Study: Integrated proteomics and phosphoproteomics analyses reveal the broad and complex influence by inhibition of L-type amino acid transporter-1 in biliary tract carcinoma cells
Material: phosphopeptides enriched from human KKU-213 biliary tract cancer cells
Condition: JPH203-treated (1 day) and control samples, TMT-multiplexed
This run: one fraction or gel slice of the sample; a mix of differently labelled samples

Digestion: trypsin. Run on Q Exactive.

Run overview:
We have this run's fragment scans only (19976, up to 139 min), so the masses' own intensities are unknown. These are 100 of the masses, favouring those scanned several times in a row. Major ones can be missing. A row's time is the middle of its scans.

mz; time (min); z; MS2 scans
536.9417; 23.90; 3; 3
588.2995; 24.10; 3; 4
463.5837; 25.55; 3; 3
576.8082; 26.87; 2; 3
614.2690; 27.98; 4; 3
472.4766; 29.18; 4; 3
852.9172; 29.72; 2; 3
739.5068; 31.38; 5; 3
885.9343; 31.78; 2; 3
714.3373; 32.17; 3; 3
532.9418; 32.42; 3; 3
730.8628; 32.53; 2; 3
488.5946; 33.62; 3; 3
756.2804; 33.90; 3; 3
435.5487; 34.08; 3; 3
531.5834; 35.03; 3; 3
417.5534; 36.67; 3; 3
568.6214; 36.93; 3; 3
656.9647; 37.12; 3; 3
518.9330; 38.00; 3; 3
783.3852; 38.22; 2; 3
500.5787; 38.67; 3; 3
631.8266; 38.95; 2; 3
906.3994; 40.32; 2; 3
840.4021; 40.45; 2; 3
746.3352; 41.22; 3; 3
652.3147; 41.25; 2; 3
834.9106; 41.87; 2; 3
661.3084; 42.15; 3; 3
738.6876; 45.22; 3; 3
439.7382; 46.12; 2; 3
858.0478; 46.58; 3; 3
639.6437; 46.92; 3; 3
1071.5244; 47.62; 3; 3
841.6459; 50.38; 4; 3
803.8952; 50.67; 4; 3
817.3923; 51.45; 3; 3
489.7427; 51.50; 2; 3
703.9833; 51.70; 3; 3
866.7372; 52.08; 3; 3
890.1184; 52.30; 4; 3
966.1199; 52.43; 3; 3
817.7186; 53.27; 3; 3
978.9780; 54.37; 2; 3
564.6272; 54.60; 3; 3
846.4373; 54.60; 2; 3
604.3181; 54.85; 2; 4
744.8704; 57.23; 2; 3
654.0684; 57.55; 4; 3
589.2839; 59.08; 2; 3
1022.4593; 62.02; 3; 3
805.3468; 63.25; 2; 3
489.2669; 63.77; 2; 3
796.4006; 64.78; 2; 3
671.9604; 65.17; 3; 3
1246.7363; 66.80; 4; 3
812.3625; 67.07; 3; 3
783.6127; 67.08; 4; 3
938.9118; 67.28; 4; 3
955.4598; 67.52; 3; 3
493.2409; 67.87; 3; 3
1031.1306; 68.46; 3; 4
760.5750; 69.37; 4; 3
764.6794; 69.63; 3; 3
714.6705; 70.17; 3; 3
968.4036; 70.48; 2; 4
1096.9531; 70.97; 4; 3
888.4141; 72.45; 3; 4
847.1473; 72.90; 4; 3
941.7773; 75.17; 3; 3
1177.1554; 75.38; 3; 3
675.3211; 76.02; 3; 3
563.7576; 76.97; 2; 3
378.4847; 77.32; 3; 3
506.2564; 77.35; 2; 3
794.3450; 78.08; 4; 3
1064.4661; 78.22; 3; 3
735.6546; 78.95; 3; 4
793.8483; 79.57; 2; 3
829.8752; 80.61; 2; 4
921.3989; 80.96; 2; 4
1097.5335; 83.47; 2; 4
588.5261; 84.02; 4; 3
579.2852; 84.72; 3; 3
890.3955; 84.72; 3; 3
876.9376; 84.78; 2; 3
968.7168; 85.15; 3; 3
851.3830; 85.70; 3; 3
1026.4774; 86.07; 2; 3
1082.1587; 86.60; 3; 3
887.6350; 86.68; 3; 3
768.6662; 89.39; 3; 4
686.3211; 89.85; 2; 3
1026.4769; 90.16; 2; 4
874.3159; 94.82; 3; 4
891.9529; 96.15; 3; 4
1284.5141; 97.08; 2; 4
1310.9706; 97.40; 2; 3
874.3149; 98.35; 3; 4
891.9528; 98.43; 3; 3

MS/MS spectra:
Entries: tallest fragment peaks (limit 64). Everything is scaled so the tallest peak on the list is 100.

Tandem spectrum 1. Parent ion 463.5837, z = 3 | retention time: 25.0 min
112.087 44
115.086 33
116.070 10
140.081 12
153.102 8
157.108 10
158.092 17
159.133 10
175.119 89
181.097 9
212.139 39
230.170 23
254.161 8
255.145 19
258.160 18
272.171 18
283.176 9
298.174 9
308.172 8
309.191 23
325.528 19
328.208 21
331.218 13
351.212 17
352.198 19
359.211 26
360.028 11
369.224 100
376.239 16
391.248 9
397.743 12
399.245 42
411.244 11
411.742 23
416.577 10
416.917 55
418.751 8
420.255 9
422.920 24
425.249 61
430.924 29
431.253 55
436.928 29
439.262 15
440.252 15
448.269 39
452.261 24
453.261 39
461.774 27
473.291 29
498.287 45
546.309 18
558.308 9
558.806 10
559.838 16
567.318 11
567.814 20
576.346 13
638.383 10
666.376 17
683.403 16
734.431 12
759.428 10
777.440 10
Fragment annotation: 112.09 (imm. R-NH3), 157.11 (y1-H2O+), 158.09 (y1-NH3+), 175.12 (y1+), 230.17 (cleaved tag), 254.16 (y2-H2O+), 255.15 (y2-NH3+), 258.16 (b2++), 272.17 (y2+), 298.17 (b3-NH3++), 331.22 (a1+), 351.21 (y3-H2O+), 352.20 (y3-NH3+), 359.21 (b1+), 369.22 (y3+), 411.74 (b5-NH3++), 420.26 (b5++), 430.92 (p-H3PO4+++), 452.26 (y4-H3PO4+), 461.77 (b6-H3PO4++), 498.29 (b2-NH3+), 666.38 (b4-NH3+), 683.40 (b4+)
Peptide matches:
* [+229.1629]-ERPART[+79.9663]PPR	0.99
From: Zinc finger CCCH domain-containing protein 18 (ZC3H18, Q86VM9)

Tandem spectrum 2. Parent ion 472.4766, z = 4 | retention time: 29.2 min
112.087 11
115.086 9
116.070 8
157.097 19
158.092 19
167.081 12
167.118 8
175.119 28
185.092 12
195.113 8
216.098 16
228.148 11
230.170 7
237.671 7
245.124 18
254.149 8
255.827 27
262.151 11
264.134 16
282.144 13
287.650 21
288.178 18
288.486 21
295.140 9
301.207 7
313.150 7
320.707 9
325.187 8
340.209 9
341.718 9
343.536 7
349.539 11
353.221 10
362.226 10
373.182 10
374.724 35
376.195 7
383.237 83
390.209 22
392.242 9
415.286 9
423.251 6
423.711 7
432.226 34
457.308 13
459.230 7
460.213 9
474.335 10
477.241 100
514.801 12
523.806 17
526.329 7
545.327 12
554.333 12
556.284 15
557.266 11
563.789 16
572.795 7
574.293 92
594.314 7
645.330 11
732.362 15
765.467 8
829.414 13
Fragment annotation: 112.09 (imm. R-NH3), 157.10 (int(PS-CO)), 158.09 (y1-NH3+), 167.08 (int(PS-H2O)), 167.12 (int(PP-CO)), 175.12 (y1+), 185.09 (int(PS)), 195.11 (int(PP)), 216.10 (int(SQ)), 230.17 (cleaved tag), 245.12 (y2-NH3+), 262.15 (y2+), 264.13 (int(PPS-H2O)), 282.14 (int(PPS)), 287.65 (y5++), 295.14 (int(PSQ-H2O)), 301.21 (b1+), 313.15 (int(PSQ)), 341.72 (b4-H3PO4++), 373.18 (y3-NH3+), 390.21 (y3+), 432.23 (b5-H3PO4++), 457.31 (b2+), 459.23 (y4-H2O+), 460.21 (y4-NH3+), 477.24 (y4+), 526.33 (b3-H3PO4+), 556.28 (y5-H2O+), 557.27 (y5-NH3+), 572.80 (b8-H3PO4++), 574.29 (y5+), 645.33 (y6+), 732.36 (y7+), 829.41 (y8+)
Peptide matches:
* [+229.1629]-ARS[+79.9663]RT[+79.9663]PPSAPSQSR	0.99
From: Serine/arginine repetitive matrix protein 2 (SRRM2, Q9UQ35)

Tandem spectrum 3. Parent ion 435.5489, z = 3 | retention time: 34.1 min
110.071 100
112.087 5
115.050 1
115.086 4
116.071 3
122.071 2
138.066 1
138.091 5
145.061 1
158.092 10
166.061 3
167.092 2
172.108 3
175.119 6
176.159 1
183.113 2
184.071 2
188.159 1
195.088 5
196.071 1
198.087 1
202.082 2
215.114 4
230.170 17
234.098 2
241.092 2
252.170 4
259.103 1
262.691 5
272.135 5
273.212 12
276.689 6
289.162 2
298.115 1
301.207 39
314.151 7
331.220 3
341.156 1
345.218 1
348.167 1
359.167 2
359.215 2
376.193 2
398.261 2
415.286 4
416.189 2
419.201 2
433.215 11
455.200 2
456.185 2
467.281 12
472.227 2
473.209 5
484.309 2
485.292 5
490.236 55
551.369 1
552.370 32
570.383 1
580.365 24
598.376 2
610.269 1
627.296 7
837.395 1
Fragment annotation: 110.07 (imm. H), 112.09 (imm. R-NH3), 115.05 (int(GG)), 145.06 (int(GS)), 158.09 (y1-NH3+), 167.09 (int(HG-CO)), 175.12 (y1+), 184.07 (int(GGS-H2O)), 195.09 (int(HG)), 202.08 (int(GGS)), 215.11 (y2-NH3+), 230.17 (cleaved tag), 259.10 (int(GGSG)), 272.14 (y3-NH3+), 273.21 (a1+), 289.16 (y3+), 301.21 (b1+), 314.15 (y7++), 359.17 (y4-NH3+), 359.22 (b5-H3PO4++), 376.19 (y4+), 398.26 (b2+), 416.19 (y5-NH3+), 433.22 (y5+), 467.28 (b3-H3PO4+), 472.23 (y6-H2O+), 473.21 (y6-NH3+), 490.24 (y6+), 580.37 (b4-H3PO4+), 610.27 (y7-NH3+), 627.30 (y7+)
Peptide matches:
* [+229.1629]-APS[+79.9663]IHGGSGGR	0.99
From: Keratin, type I cytoskeletal 19 (KRT19, P08727) (or a close relative)

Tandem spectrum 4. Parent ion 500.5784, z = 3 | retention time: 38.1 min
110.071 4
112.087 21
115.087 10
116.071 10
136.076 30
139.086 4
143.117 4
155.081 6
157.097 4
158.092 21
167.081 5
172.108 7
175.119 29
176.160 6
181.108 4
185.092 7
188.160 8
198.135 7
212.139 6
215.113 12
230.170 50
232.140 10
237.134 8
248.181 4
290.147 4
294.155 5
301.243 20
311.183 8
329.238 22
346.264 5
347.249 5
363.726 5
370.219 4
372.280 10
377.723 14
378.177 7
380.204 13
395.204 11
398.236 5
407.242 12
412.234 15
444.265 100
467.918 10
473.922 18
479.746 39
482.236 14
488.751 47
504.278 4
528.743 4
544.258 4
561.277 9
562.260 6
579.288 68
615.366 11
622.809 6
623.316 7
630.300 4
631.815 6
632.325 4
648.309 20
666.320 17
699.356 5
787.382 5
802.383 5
Fragment annotation: 112.09 (imm. R-NH3), 136.08 (imm. Y), 155.08 (int(GP)), 157.10 (int(PS-CO)), 158.09 (y1-NH3+), 167.08 (int(PS-H2O)), 175.12 (y1+), 185.09 (int(PS)), 215.11 (y2-NH3+), 230.17 (cleaved tag), 232.14 (y2+), 290.15 (y5++), 301.24 (a1+), 311.18 (int(GPR)), 329.24 (b1+), 377.72 (b5++), 378.18 (y3-NH3+), 395.20 (y3+), 412.23 (b6-H3PO4++), 444.27 (b2+), 467.92 (p-H3PO4+++), 479.75 (y9-H3PO4++), 482.24 (y4+), 504.28 (b8-H3PO4++), 544.26 (b8-H2O++), 561.28 (y5-H2O+), 562.26 (y5-NH3+), 579.29 (y5+), 648.31 (y6-H3PO4+)
Peptide matches:
* [+229.1629]-VDGPRS[+79.9663]PSYGR	0.99
From: Serine/arginine-rich splicing factor 1 (SRSF1, Q07955)

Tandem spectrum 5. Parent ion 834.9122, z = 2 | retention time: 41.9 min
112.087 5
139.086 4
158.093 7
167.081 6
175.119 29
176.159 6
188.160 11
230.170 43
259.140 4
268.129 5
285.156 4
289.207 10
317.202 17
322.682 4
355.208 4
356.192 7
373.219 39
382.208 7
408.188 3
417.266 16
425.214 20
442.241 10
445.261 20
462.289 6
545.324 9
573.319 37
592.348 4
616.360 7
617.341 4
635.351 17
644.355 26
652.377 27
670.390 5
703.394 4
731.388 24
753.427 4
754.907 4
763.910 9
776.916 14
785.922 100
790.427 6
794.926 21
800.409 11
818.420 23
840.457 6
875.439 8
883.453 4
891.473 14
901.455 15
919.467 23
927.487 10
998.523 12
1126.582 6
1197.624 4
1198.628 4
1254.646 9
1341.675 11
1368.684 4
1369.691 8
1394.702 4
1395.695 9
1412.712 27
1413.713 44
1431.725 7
Fragment annotation: 112.09 (imm. R-NH3), 158.09 (y1-NH3+), 175.12 (y1+), 230.17 (cleaved tag), 259.14 (y2-NH3+), 289.21 (a1+), 317.20 (b1+), 355.21 (y3-H2O+), 356.19 (y3-NH3+), 373.22 (y3+), 417.27 (a3+), 442.24 (y4-H3PO4+), 445.26 (b3+), 545.32 (a4+), 573.32 (b4+), 616.36 (a5+), 644.36 (b5+), 652.38 (y6-H3PO4+), 703.39 (a6+), 731.39 (b6+), 753.43 (y7-H3PO4+), 785.92 (p-H3PO4++), 790.43 (a7+), 800.41 (b7-H2O+), 818.42 (b7+), 840.46 (y8-H3PO4+), 891.47 (a8+), 901.46 (b8-H2O+), 919.47 (b8+), 927.49 (y9-H3PO4+), 1126.58 (y11-H3PO4+), 1197.62 (y12-H3PO4+), 1198.63 (b11-H3PO4+), 1254.65 (y13-H3PO4+)
Peptide matches:
* [+229.1629]-SGAQASSTPLS[+79.9663]PTR	0.99
From: Prelamin-A/C (LMNA, P02545)

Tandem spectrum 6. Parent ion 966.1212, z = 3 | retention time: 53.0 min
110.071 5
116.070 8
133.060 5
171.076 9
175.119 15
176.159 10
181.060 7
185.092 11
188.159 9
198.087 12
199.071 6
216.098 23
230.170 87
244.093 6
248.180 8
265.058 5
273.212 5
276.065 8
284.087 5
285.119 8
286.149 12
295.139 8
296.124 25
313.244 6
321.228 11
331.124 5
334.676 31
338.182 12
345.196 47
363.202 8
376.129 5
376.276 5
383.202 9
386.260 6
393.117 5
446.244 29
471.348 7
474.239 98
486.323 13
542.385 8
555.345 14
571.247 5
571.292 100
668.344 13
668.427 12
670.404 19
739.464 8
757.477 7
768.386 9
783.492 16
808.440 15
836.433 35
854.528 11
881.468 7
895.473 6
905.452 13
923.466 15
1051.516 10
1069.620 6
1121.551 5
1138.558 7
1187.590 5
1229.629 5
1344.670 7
Fragment annotation: 116.07 (y1+), 185.09 (y2-H3PO4+), 198.09 (int(SQ-H2O)), 216.10 (int(SQ)), 230.17 (cleaved tag), 244.09 (int(QD)), 265.06 (y2-H2O+), 276.07 (int(DC[+57.0215])), 331.12 (int(SQD)), 345.20 (b1+), 363.20 (int(PPPA)), 376.13 (int(C[+57.0215]SQ)), 393.12 (y3-H2O+), 446.24 (a2+), 471.35 (int(LK[+229.1629])), 474.24 (b2+), 486.32 (int(K[+229.1629]Q)), 542.39 (int(ALK[+229.1629])), 571.29 (b3+), 668.34 (b4+), 670.40 (y4-H3PO4+), 768.39 (y4+), 783.49 (y5-H3PO4+), 808.44 (a6+), 836.43 (b6+), 854.53 (y6-H3PO4+), 881.47 (y5+), 895.47 (a7+), 905.45 (b7-H2O+), 923.47 (b7+), 1051.52 (b8+), 1069.62 (y8-H3PO4+), 1138.56 (b9+), 1344.67 (y10-H3PO4+)
Peptide matches:
* [+229.1629]-DEPPPASQSTSQDC[+57.0215]SQALK[+229.1629]QS[+79.9663]P	0.99
From: Transport and Golgi organization protein 1 homolog (MIA3, Q5JRA6)

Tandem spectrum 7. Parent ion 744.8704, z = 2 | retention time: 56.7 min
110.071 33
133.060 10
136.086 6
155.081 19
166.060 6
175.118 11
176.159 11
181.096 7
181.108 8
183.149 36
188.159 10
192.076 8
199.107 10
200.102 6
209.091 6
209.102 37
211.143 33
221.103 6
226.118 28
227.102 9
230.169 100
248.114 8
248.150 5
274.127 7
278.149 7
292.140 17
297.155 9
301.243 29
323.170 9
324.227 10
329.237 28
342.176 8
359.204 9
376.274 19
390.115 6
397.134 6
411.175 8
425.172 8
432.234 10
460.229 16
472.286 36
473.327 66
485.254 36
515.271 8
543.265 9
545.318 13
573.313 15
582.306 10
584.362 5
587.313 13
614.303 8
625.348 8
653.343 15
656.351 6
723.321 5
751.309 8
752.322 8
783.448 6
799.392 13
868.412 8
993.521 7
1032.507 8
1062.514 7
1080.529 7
Fragment annotation: 175.12 (y1+), 230.17 (cleaved tag), 301.24 (a1+), 329.24 (b1+), 342.18 (y3-NH3+), 359.20 (y3+), 472.29 (y4+), 587.31 (y5+), 799.39 (y7+), 868.41 (y8-H3PO4+), 1062.51 (y10-H3PO4+)
Peptide matches:
* [+229.1629]-VPPS[+79.9663]PDDLPSR	0.99
From: Synaptotagmin-like protein 1 (SYTL1, Q8IYJ3)

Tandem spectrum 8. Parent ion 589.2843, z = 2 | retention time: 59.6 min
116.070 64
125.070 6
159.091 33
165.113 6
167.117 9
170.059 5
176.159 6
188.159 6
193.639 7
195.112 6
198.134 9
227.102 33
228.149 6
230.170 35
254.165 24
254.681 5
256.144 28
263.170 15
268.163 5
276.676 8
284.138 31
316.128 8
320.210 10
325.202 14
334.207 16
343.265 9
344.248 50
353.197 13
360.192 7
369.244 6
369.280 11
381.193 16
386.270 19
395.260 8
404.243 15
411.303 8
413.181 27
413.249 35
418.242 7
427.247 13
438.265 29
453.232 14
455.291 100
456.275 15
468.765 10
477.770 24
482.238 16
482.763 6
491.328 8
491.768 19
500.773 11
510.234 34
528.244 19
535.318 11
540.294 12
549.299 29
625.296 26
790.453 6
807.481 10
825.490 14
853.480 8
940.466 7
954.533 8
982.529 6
Fragment annotation: 116.07 (y1+), 159.09 (imm. W), 227.10 (y2-H2O+), 230.17 (cleaved tag), 325.20 (b4-H3PO4++), 381.19 (int(PPW)), 386.27 (b1+), 413.18 (y3-H2O+), 418.24 (b5-H3PO4++), 455.29 (b2-H3PO4+), 482.76 (b6-H3PO4++), 510.23 (y4-H2O+), 528.24 (y4+), 540.29 (p-H3PO4++), 625.30 (y5+)
Peptide matches:
* [+229.1629]-RS[+79.9663]PPWEP	0.99
From: Set1/Ash2 histone methyltransferase complex subunit ASH2 (ASH2L, Q9UBL3)

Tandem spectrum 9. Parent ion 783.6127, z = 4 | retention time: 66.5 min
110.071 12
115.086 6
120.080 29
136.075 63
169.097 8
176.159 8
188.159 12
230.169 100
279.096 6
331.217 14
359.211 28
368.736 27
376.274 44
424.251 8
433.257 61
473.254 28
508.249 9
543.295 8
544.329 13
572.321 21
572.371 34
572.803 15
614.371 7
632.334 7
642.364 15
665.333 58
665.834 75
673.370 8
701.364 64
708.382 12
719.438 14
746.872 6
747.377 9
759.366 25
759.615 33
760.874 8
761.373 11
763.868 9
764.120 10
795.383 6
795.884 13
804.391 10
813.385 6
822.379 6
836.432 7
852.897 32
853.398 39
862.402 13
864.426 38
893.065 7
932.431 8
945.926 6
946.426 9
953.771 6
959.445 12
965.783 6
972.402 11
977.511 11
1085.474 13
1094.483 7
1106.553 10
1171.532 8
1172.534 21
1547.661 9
Fragment annotation: 120.08 (imm. F), 136.08 (imm. Y), 230.17 (cleaved tag), 279.10 (int(YD)), 331.22 (a1+), 359.21 (b1+), 368.74 (y4++), 376.27 (y1+), 424.25 (y5-H2O++), 433.26 (y5++), 473.25 (b2+), 544.33 (a3+), 572.32 (b3+), 572.37 (y3-NH3+), 665.33 (y9++), 665.83 (y9++ M+1), 673.37 (a4+), 701.36 (b4+), 719.44 (y4-NH3+), 760.87 (b10++), 761.37 (b10++ M+1), 795.38 (b11-H3PO4++), 836.43 (a5+), 852.90 (b12-H3PO4++), 853.40 (b12-H3PO4++ M+1), 864.43 (b5+), 945.93 (b14-H3PO4++), 946.43 (b14-H3PO4++ M+1), 977.51 (b6+), 1106.55 (b7+)
Peptide matches:
* [+229.1629]-ENVEYIEREES[+79.9663]DGEYDEFGRK[+229.1629]	0.99
From: Zinc finger Ran-binding domain-containing protein 2 (ZRANB2, O95218)

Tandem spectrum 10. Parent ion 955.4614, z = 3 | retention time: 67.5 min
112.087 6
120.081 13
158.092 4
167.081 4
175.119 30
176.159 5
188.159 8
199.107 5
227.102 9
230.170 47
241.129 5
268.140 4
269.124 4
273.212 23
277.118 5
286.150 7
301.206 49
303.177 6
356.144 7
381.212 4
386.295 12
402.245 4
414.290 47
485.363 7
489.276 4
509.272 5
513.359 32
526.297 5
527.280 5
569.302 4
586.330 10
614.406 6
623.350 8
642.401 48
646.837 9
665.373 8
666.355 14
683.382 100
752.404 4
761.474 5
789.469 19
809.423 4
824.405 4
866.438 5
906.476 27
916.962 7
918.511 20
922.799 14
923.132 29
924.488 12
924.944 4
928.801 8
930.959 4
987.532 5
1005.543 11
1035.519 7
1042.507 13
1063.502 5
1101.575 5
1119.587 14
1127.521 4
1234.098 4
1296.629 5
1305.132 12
Fragment annotation: 112.09 (imm. R-NH3), 120.08 (imm. F), 158.09 (y1-NH3+), 175.12 (y1+), 199.11 (int(PE-CO)), 227.10 (int(PE)), 230.17 (cleaved tag), 273.21 (a1+), 277.12 (int(EF)), 286.15 (y2-NH3+), 301.21 (b1+), 303.18 (y2+), 356.14 (int(PEE)), 381.21 (int(PPSV)), 386.30 (a2+), 402.25 (y3+), 414.29 (b2+), 485.36 (a3+), 489.28 (y4+), 509.27 (int(PPSVQ)), 513.36 (b3+), 569.30 (y5-NH3+), 586.33 (y5+), 614.41 (a4+), 642.40 (b4+), 646.84 (y12-H3PO4++), 665.37 (y6-H2O+), 666.36 (y6-NH3+), 683.38 (y6+), 752.40 (y7-H3PO4+), 761.47 (a5+), 789.47 (b5+), 809.42 (y8-H3PO4+), 824.41 (y15-H3PO4++), 866.44 (b13++), 906.48 (y9-H3PO4+), 918.51 (b6+), 922.80 (p-H3PO4+++), 923.13 (p-H3PO4+++ M+1), 924.94 (y17-H3PO4++), 930.96 (b14++), 987.53 (b7-H2O+), 1005.54 (b7+), 1035.52 (y10-H3PO4+), 1042.51 (b17-H3PO4++), 1101.58 (b8-H2O+), 1119.59 (b8+), 1127.52 (y20-H3PO4++), 1296.63 (b22-H3PO4++)
Peptide matches:
* [+229.1629]-ALVEFESNPEETREPGS[+79.9663]PPSVQR	0.99
From: Coiled-coil domain-containing protein 86 (CCDC86, Q9H6F5)

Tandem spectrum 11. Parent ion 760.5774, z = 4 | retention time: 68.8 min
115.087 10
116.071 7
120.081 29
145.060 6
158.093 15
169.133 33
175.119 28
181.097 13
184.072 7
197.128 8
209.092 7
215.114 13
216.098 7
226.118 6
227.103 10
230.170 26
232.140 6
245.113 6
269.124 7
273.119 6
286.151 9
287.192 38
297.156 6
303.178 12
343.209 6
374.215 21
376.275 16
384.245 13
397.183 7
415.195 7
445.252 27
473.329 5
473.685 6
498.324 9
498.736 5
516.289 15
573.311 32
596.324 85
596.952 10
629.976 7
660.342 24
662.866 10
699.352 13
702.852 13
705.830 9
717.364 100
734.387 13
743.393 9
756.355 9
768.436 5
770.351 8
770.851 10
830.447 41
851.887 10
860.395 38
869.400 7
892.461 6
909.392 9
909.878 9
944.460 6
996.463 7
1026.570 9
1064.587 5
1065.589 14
Fragment annotation: 120.08 (imm. F), 145.06 (int(GS)), 158.09 (y1-NH3+), 169.13 (int(PV-CO)), 175.12 (y1+), 197.13 (int(PV)), 209.09 (int(EP-H2O)), 215.11 (y2-NH3+), 216.10 (int(SGA)), 227.10 (int(EP)), 230.17 (cleaved tag), 232.14 (y2+), 273.12 (int(GSGA)), 286.15 (y3-NH3+), 287.19 (b1+), 303.18 (y3+), 374.22 (y4+), 384.25 (b2+), 397.18 (int(EER-H2O)), 415.20 (int(EER)), 445.25 (y5+), 516.29 (y6+), 573.31 (y7+), 596.32 (b4+), 660.34 (y8+), 699.35 (y9-H2O+), 717.36 (y9+), 743.39 (b5+), 830.45 (y10+), 1026.57 (y12+)
Peptide matches:
* [+229.1629]-GPPDFS[+79.9663]S[+79.9663]DEEREPT[+79.9663]PVLGSGAAAAGR	0.90
From: Lamina-associated polypeptide 2, isoforms beta/gamma (TMPO, P42167)

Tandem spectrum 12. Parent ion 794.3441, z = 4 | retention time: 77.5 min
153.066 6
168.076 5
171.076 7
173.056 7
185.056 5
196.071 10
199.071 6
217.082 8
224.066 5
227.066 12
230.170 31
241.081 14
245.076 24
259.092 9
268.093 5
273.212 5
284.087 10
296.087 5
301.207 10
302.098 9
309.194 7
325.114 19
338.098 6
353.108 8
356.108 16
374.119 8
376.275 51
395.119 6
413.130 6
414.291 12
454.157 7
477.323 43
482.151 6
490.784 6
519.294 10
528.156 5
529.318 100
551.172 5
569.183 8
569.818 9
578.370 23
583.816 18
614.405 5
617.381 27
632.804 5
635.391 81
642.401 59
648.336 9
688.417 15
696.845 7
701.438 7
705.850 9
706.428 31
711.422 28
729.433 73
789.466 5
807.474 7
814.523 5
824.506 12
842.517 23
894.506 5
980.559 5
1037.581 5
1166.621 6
Fragment annotation: 173.06 (int(GD)), 217.08 (int(ED-CO)), 227.07 (int(ED-H2O)), 230.17 (cleaved tag), 241.08 (int(EE-H2O)), 245.08 (int(ED)), 259.09 (int(EE)), 273.21 (a1+), 284.09 (int(DEG-H2O)), 301.21 (b1+), 302.10 (int(DEG)), 309.19 (y4-H2O++), 356.11 (int(EED-H2O)), 374.12 (int(EED)), 376.28 (y1+), 414.29 (b2+), 477.32 (y2+), 529.32 (b3+), 578.37 (y3+), 614.41 (a4+), 617.38 (y4-H2O+), 635.39 (y4+), 642.40 (b4+), 688.42 (y5-H2O+), 701.44 (a5+), 706.43 (y5+), 711.42 (b5-H2O+), 729.43 (b5+), 789.47 (y6-H2O+), 807.47 (y6+), 814.52 (a6+), 824.51 (b6-H2O+), 842.52 (b6+), 894.51 (y7+)
Peptide matches:
* [+229.1629]-ALDISLS[+79.9663]S[+79.9663]GEEDEGDEEDSTAGTTK[+229.1629]	0.98
From: pre-rRNA 2'-O-ribose RNA methyltransferase FTSJ3 (FTSJ3, Q8IY81)

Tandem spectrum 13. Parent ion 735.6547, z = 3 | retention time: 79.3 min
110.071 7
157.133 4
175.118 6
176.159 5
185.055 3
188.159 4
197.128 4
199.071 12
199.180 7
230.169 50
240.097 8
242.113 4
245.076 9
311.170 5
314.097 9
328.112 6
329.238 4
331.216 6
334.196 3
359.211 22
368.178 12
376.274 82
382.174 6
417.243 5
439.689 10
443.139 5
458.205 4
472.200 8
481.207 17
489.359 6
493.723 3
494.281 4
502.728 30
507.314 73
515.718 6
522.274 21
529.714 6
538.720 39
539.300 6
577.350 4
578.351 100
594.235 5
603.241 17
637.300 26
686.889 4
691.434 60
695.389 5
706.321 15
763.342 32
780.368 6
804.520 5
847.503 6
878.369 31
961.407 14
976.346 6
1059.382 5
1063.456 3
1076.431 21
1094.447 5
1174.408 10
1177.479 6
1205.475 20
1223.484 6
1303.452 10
Fragment annotation: 230.17 (cleaved tag), 245.08 (int(DE)), 331.22 (a1+), 359.21 (b1+), 376.27 (y1+), 494.28 (a2+), 507.31 (y2+), 522.27 (b2+), 578.35 (y3+), 637.30 (b3+), 691.43 (y4+), 706.32 (b4-H3PO4+), 763.34 (b5-H3PO4+), 804.52 (y5+), 878.37 (b6-H3PO4+), 976.35 (b6+), 1059.38 (b7-H3PO4+), 1174.41 (b8-H3PO4+), 1303.45 (b9-H3PO4+)
Peptide matches:
* [+229.1629]-EYDS[+79.9663]GDT[+79.9663]DEIIAMK[+229.1629]	0.99
From: Nucleolar protein 8 (NOL8, Q76FK4)

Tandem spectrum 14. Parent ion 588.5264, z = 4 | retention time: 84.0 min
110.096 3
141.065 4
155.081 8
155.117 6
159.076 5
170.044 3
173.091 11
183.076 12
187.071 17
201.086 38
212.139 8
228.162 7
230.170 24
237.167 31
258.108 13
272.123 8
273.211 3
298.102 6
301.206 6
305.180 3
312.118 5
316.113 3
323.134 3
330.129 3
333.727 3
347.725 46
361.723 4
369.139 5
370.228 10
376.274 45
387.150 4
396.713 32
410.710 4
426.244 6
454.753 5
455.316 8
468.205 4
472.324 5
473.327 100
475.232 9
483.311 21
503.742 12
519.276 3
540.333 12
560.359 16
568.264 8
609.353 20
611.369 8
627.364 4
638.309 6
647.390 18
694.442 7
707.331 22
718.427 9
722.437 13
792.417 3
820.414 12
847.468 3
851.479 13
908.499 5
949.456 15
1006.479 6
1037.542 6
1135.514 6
Fragment annotation: 141.07 (int(AS-H2O)), 159.08 (int(AS)), 173.09 (int(EA-CO)), 183.08 (int(EA-H2O)), 187.07 (int(EG)), 201.09 (int(EA)), 230.17 (cleaved tag), 237.17 (y2++), 258.11 (int(GEA)), 272.12 (int(AEA)), 273.21 (a1+), 298.10 (int(EGE-H2O)), 301.21 (b1+), 312.12 (int(EAE-H2O)), 316.11 (int(EGE)), 330.13 (int(EAE)), 370.23 (b2-H3PO4+), 376.27 (y1+), 387.15 (int(EGEA)), 455.32 (y2-H2O+), 468.21 (b2+), 473.33 (y2+), 483.31 (b3-H3PO4+), 540.33 (b4-H3PO4+), 560.36 (y3+), 638.31 (b4+), 647.39 (y4+), 707.33 (b5-H3PO4+), 718.43 (y5+), 820.41 (b6-H3PO4+), 847.47 (y6+), 949.46 (b7-H3PO4+), 1006.48 (b8-H3PO4+), 1135.51 (b9-H3PO4+)
Peptide matches:
* [+229.1629]-AS[+79.9663]LGS[+79.9663]LEGEAEAEASSPK[+229.1629]	0.99
From: Neuroblast differentiation-associated protein AHNAK (AHNAK, Q09666)

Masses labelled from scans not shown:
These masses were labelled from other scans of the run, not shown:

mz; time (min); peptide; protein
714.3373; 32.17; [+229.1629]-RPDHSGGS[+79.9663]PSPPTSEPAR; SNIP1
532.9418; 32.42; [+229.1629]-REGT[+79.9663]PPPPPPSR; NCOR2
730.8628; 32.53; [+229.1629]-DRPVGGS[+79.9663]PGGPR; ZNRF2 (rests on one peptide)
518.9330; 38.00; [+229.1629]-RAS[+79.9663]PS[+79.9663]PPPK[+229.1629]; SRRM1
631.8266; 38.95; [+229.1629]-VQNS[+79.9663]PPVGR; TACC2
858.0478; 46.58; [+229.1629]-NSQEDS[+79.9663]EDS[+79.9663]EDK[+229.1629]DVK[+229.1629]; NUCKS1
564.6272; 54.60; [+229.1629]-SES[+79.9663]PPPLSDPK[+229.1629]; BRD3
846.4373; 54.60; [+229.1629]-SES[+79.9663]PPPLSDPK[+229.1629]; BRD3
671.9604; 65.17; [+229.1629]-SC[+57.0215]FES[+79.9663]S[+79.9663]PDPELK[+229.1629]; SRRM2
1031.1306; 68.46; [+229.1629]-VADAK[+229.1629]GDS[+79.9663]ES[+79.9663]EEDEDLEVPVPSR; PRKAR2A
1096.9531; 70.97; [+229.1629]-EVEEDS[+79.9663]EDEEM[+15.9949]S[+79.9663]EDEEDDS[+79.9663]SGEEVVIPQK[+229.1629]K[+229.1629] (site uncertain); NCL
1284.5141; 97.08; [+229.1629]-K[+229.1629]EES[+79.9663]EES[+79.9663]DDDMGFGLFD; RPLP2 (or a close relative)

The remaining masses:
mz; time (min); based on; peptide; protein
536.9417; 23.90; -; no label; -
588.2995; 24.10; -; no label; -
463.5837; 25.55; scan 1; [+229.1629]-ERPART[+79.9663]PPR; ZC3H18
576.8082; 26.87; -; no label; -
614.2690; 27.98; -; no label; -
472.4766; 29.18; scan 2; [+229.1629]-ARS[+79.9663]RT[+79.9663]PPSAPSQSR; SRRM2
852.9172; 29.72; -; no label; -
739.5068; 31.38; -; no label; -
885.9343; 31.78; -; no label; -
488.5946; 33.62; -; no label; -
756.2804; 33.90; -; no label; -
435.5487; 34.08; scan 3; [+229.1629]-APS[+79.9663]IHGGSGGR; KRT19 (or a close relative)
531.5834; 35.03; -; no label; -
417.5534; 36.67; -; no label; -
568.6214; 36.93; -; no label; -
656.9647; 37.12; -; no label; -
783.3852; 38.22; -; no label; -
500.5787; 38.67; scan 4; [+229.1629]-VDGPRS[+79.9663]PSYGR; SRSF1
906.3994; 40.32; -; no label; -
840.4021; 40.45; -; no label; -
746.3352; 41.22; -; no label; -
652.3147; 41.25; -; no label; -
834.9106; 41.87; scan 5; [+229.1629]-SGAQASSTPLS[+79.9663]PTR; LMNA
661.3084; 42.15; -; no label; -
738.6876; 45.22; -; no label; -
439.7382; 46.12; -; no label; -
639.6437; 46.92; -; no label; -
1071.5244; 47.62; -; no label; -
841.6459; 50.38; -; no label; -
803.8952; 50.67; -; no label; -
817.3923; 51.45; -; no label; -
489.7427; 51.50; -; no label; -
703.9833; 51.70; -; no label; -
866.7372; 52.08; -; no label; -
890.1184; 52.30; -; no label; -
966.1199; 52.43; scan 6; [+229.1629]-DEPPPASQSTSQDC[+57.0215]SQALK[+229.1629]QS[+79.9663]P; MIA3
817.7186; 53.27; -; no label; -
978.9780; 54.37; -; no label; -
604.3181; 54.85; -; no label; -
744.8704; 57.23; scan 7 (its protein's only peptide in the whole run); [+229.1629]-VPPS[+79.9663]PDDLPSR; SYTL1 (rests on one peptide)
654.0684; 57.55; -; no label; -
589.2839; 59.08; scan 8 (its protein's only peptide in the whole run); [+229.1629]-RS[+79.9663]PPWEP; ASH2L (rests on one peptide)
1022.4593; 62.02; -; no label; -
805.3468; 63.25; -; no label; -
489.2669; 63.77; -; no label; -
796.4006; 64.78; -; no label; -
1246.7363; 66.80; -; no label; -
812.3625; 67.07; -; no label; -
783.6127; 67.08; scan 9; [+229.1629]-ENVEYIEREES[+79.9663]DGEYDEFGRK[+229.1629]; ZRANB2
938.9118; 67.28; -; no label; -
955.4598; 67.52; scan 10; [+229.1629]-ALVEFESNPEETREPGS[+79.9663]PPSVQR; CCDC86
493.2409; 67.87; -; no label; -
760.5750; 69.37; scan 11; [+229.1629]-GPPDFS[+79.9663]S[+79.9663]DEEREPT[+79.9663]PVLGSGAAAAGR; TMPO
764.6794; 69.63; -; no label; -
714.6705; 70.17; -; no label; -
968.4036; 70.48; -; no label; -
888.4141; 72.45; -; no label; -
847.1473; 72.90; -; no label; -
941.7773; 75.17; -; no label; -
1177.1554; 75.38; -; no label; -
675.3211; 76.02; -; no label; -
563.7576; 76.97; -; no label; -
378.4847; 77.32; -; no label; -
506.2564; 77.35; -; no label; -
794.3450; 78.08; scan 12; [+229.1629]-ALDISLS[+79.9663]S[+79.9663]GEEDEGDEEDSTAGTTK[+229.1629]; FTSJ3
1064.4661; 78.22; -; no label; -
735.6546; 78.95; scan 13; [+229.1629]-EYDS[+79.9663]GDT[+79.9663]DEIIAMK[+229.1629]; NOL8
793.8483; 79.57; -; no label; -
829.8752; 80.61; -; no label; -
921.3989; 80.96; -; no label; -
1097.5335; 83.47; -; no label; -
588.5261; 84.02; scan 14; [+229.1629]-AS[+79.9663]LGS[+79.9663]LEGEAEAEASSPK[+229.1629]; AHNAK
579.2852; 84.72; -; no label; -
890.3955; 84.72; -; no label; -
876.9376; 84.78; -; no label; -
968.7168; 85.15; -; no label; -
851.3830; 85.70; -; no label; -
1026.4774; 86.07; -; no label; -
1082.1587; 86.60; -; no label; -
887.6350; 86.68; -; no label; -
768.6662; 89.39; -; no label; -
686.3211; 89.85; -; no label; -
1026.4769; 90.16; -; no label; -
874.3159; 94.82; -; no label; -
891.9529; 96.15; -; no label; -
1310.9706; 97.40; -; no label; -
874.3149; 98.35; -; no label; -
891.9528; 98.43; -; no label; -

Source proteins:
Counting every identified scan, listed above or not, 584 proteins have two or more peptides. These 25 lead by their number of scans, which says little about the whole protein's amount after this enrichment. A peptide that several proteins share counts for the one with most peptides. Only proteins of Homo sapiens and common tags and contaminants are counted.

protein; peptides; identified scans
Serine/arginine repetitive matrix protein 2 (SRRM2, Q9UQ35); 76; 270
Serine/arginine repetitive matrix protein 1 (SRRM1, Q8IYB3); 26; 120
Large ribosomal subunit protein P2 (RPLP2, P05387) (or a close relative); 3; 65
Lamina-associated polypeptide 2, isoforms beta/gamma (TMPO, P42167); 7; 62
RNA-binding motif protein, X chromosome (RBMX, P38159); 10; 61
Neuroblast differentiation-associated protein AHNAK (AHNAK, Q09666); 12; 46
DNA replication licensing factor MCM3 (MCM3, P25205); 4; 46
Prelamin-A/C (LMNA, P02545); 8; 42
Bcl-2-associated transcription factor 1 (BCLAF1, Q9NYF8); 15; 38
Catenin delta-1 (CTNND1, O60716); 8; 35
Eukaryotic translation initiation factor 2 subunit 2 (EIF2S2, P20042); 2; 35
Ras GTPase-activating protein-binding protein 1 (G3BP1, Q13283); 4; 34
Nuclear ubiquitous casein and cyclin-dependent kinase substrate 1 (NUCKS1, Q9H1E3); 11; 33
17S U2 SnRNP complex component HTATSF1 (HTATSF1, O43719); 10; 33
Proliferation marker protein Ki-67 (MKI67, P46013); 12; 30
Heat shock protein HSP 90-beta (HSP90AB1, P08238); 6; 28
Plectin (PLEC, Q15149); 8; 27
Heterogeneous nuclear ribonucleoprotein A1 (HNRNPA1, P09651) (or a close relative); 3; 26
Elongation factor 1-delta (EEF1D, P29692); 7; 24
Zinc finger CCCH domain-containing protein 13 (ZC3H13, Q5T200); 15; 23
La-related protein 1 (LARP1, Q6PKG0); 8; 23
Nucleolin (NCL, P19338); 7; 23
Myristoylated alanine-rich C-kinase substrate (MARCKS, P29966); 7; 22
Transformer-2 protein homolog alpha (TRA2A, Q13595); 5; 22
Elongation factor 1-beta (EEF1B2, P24534); 9; 21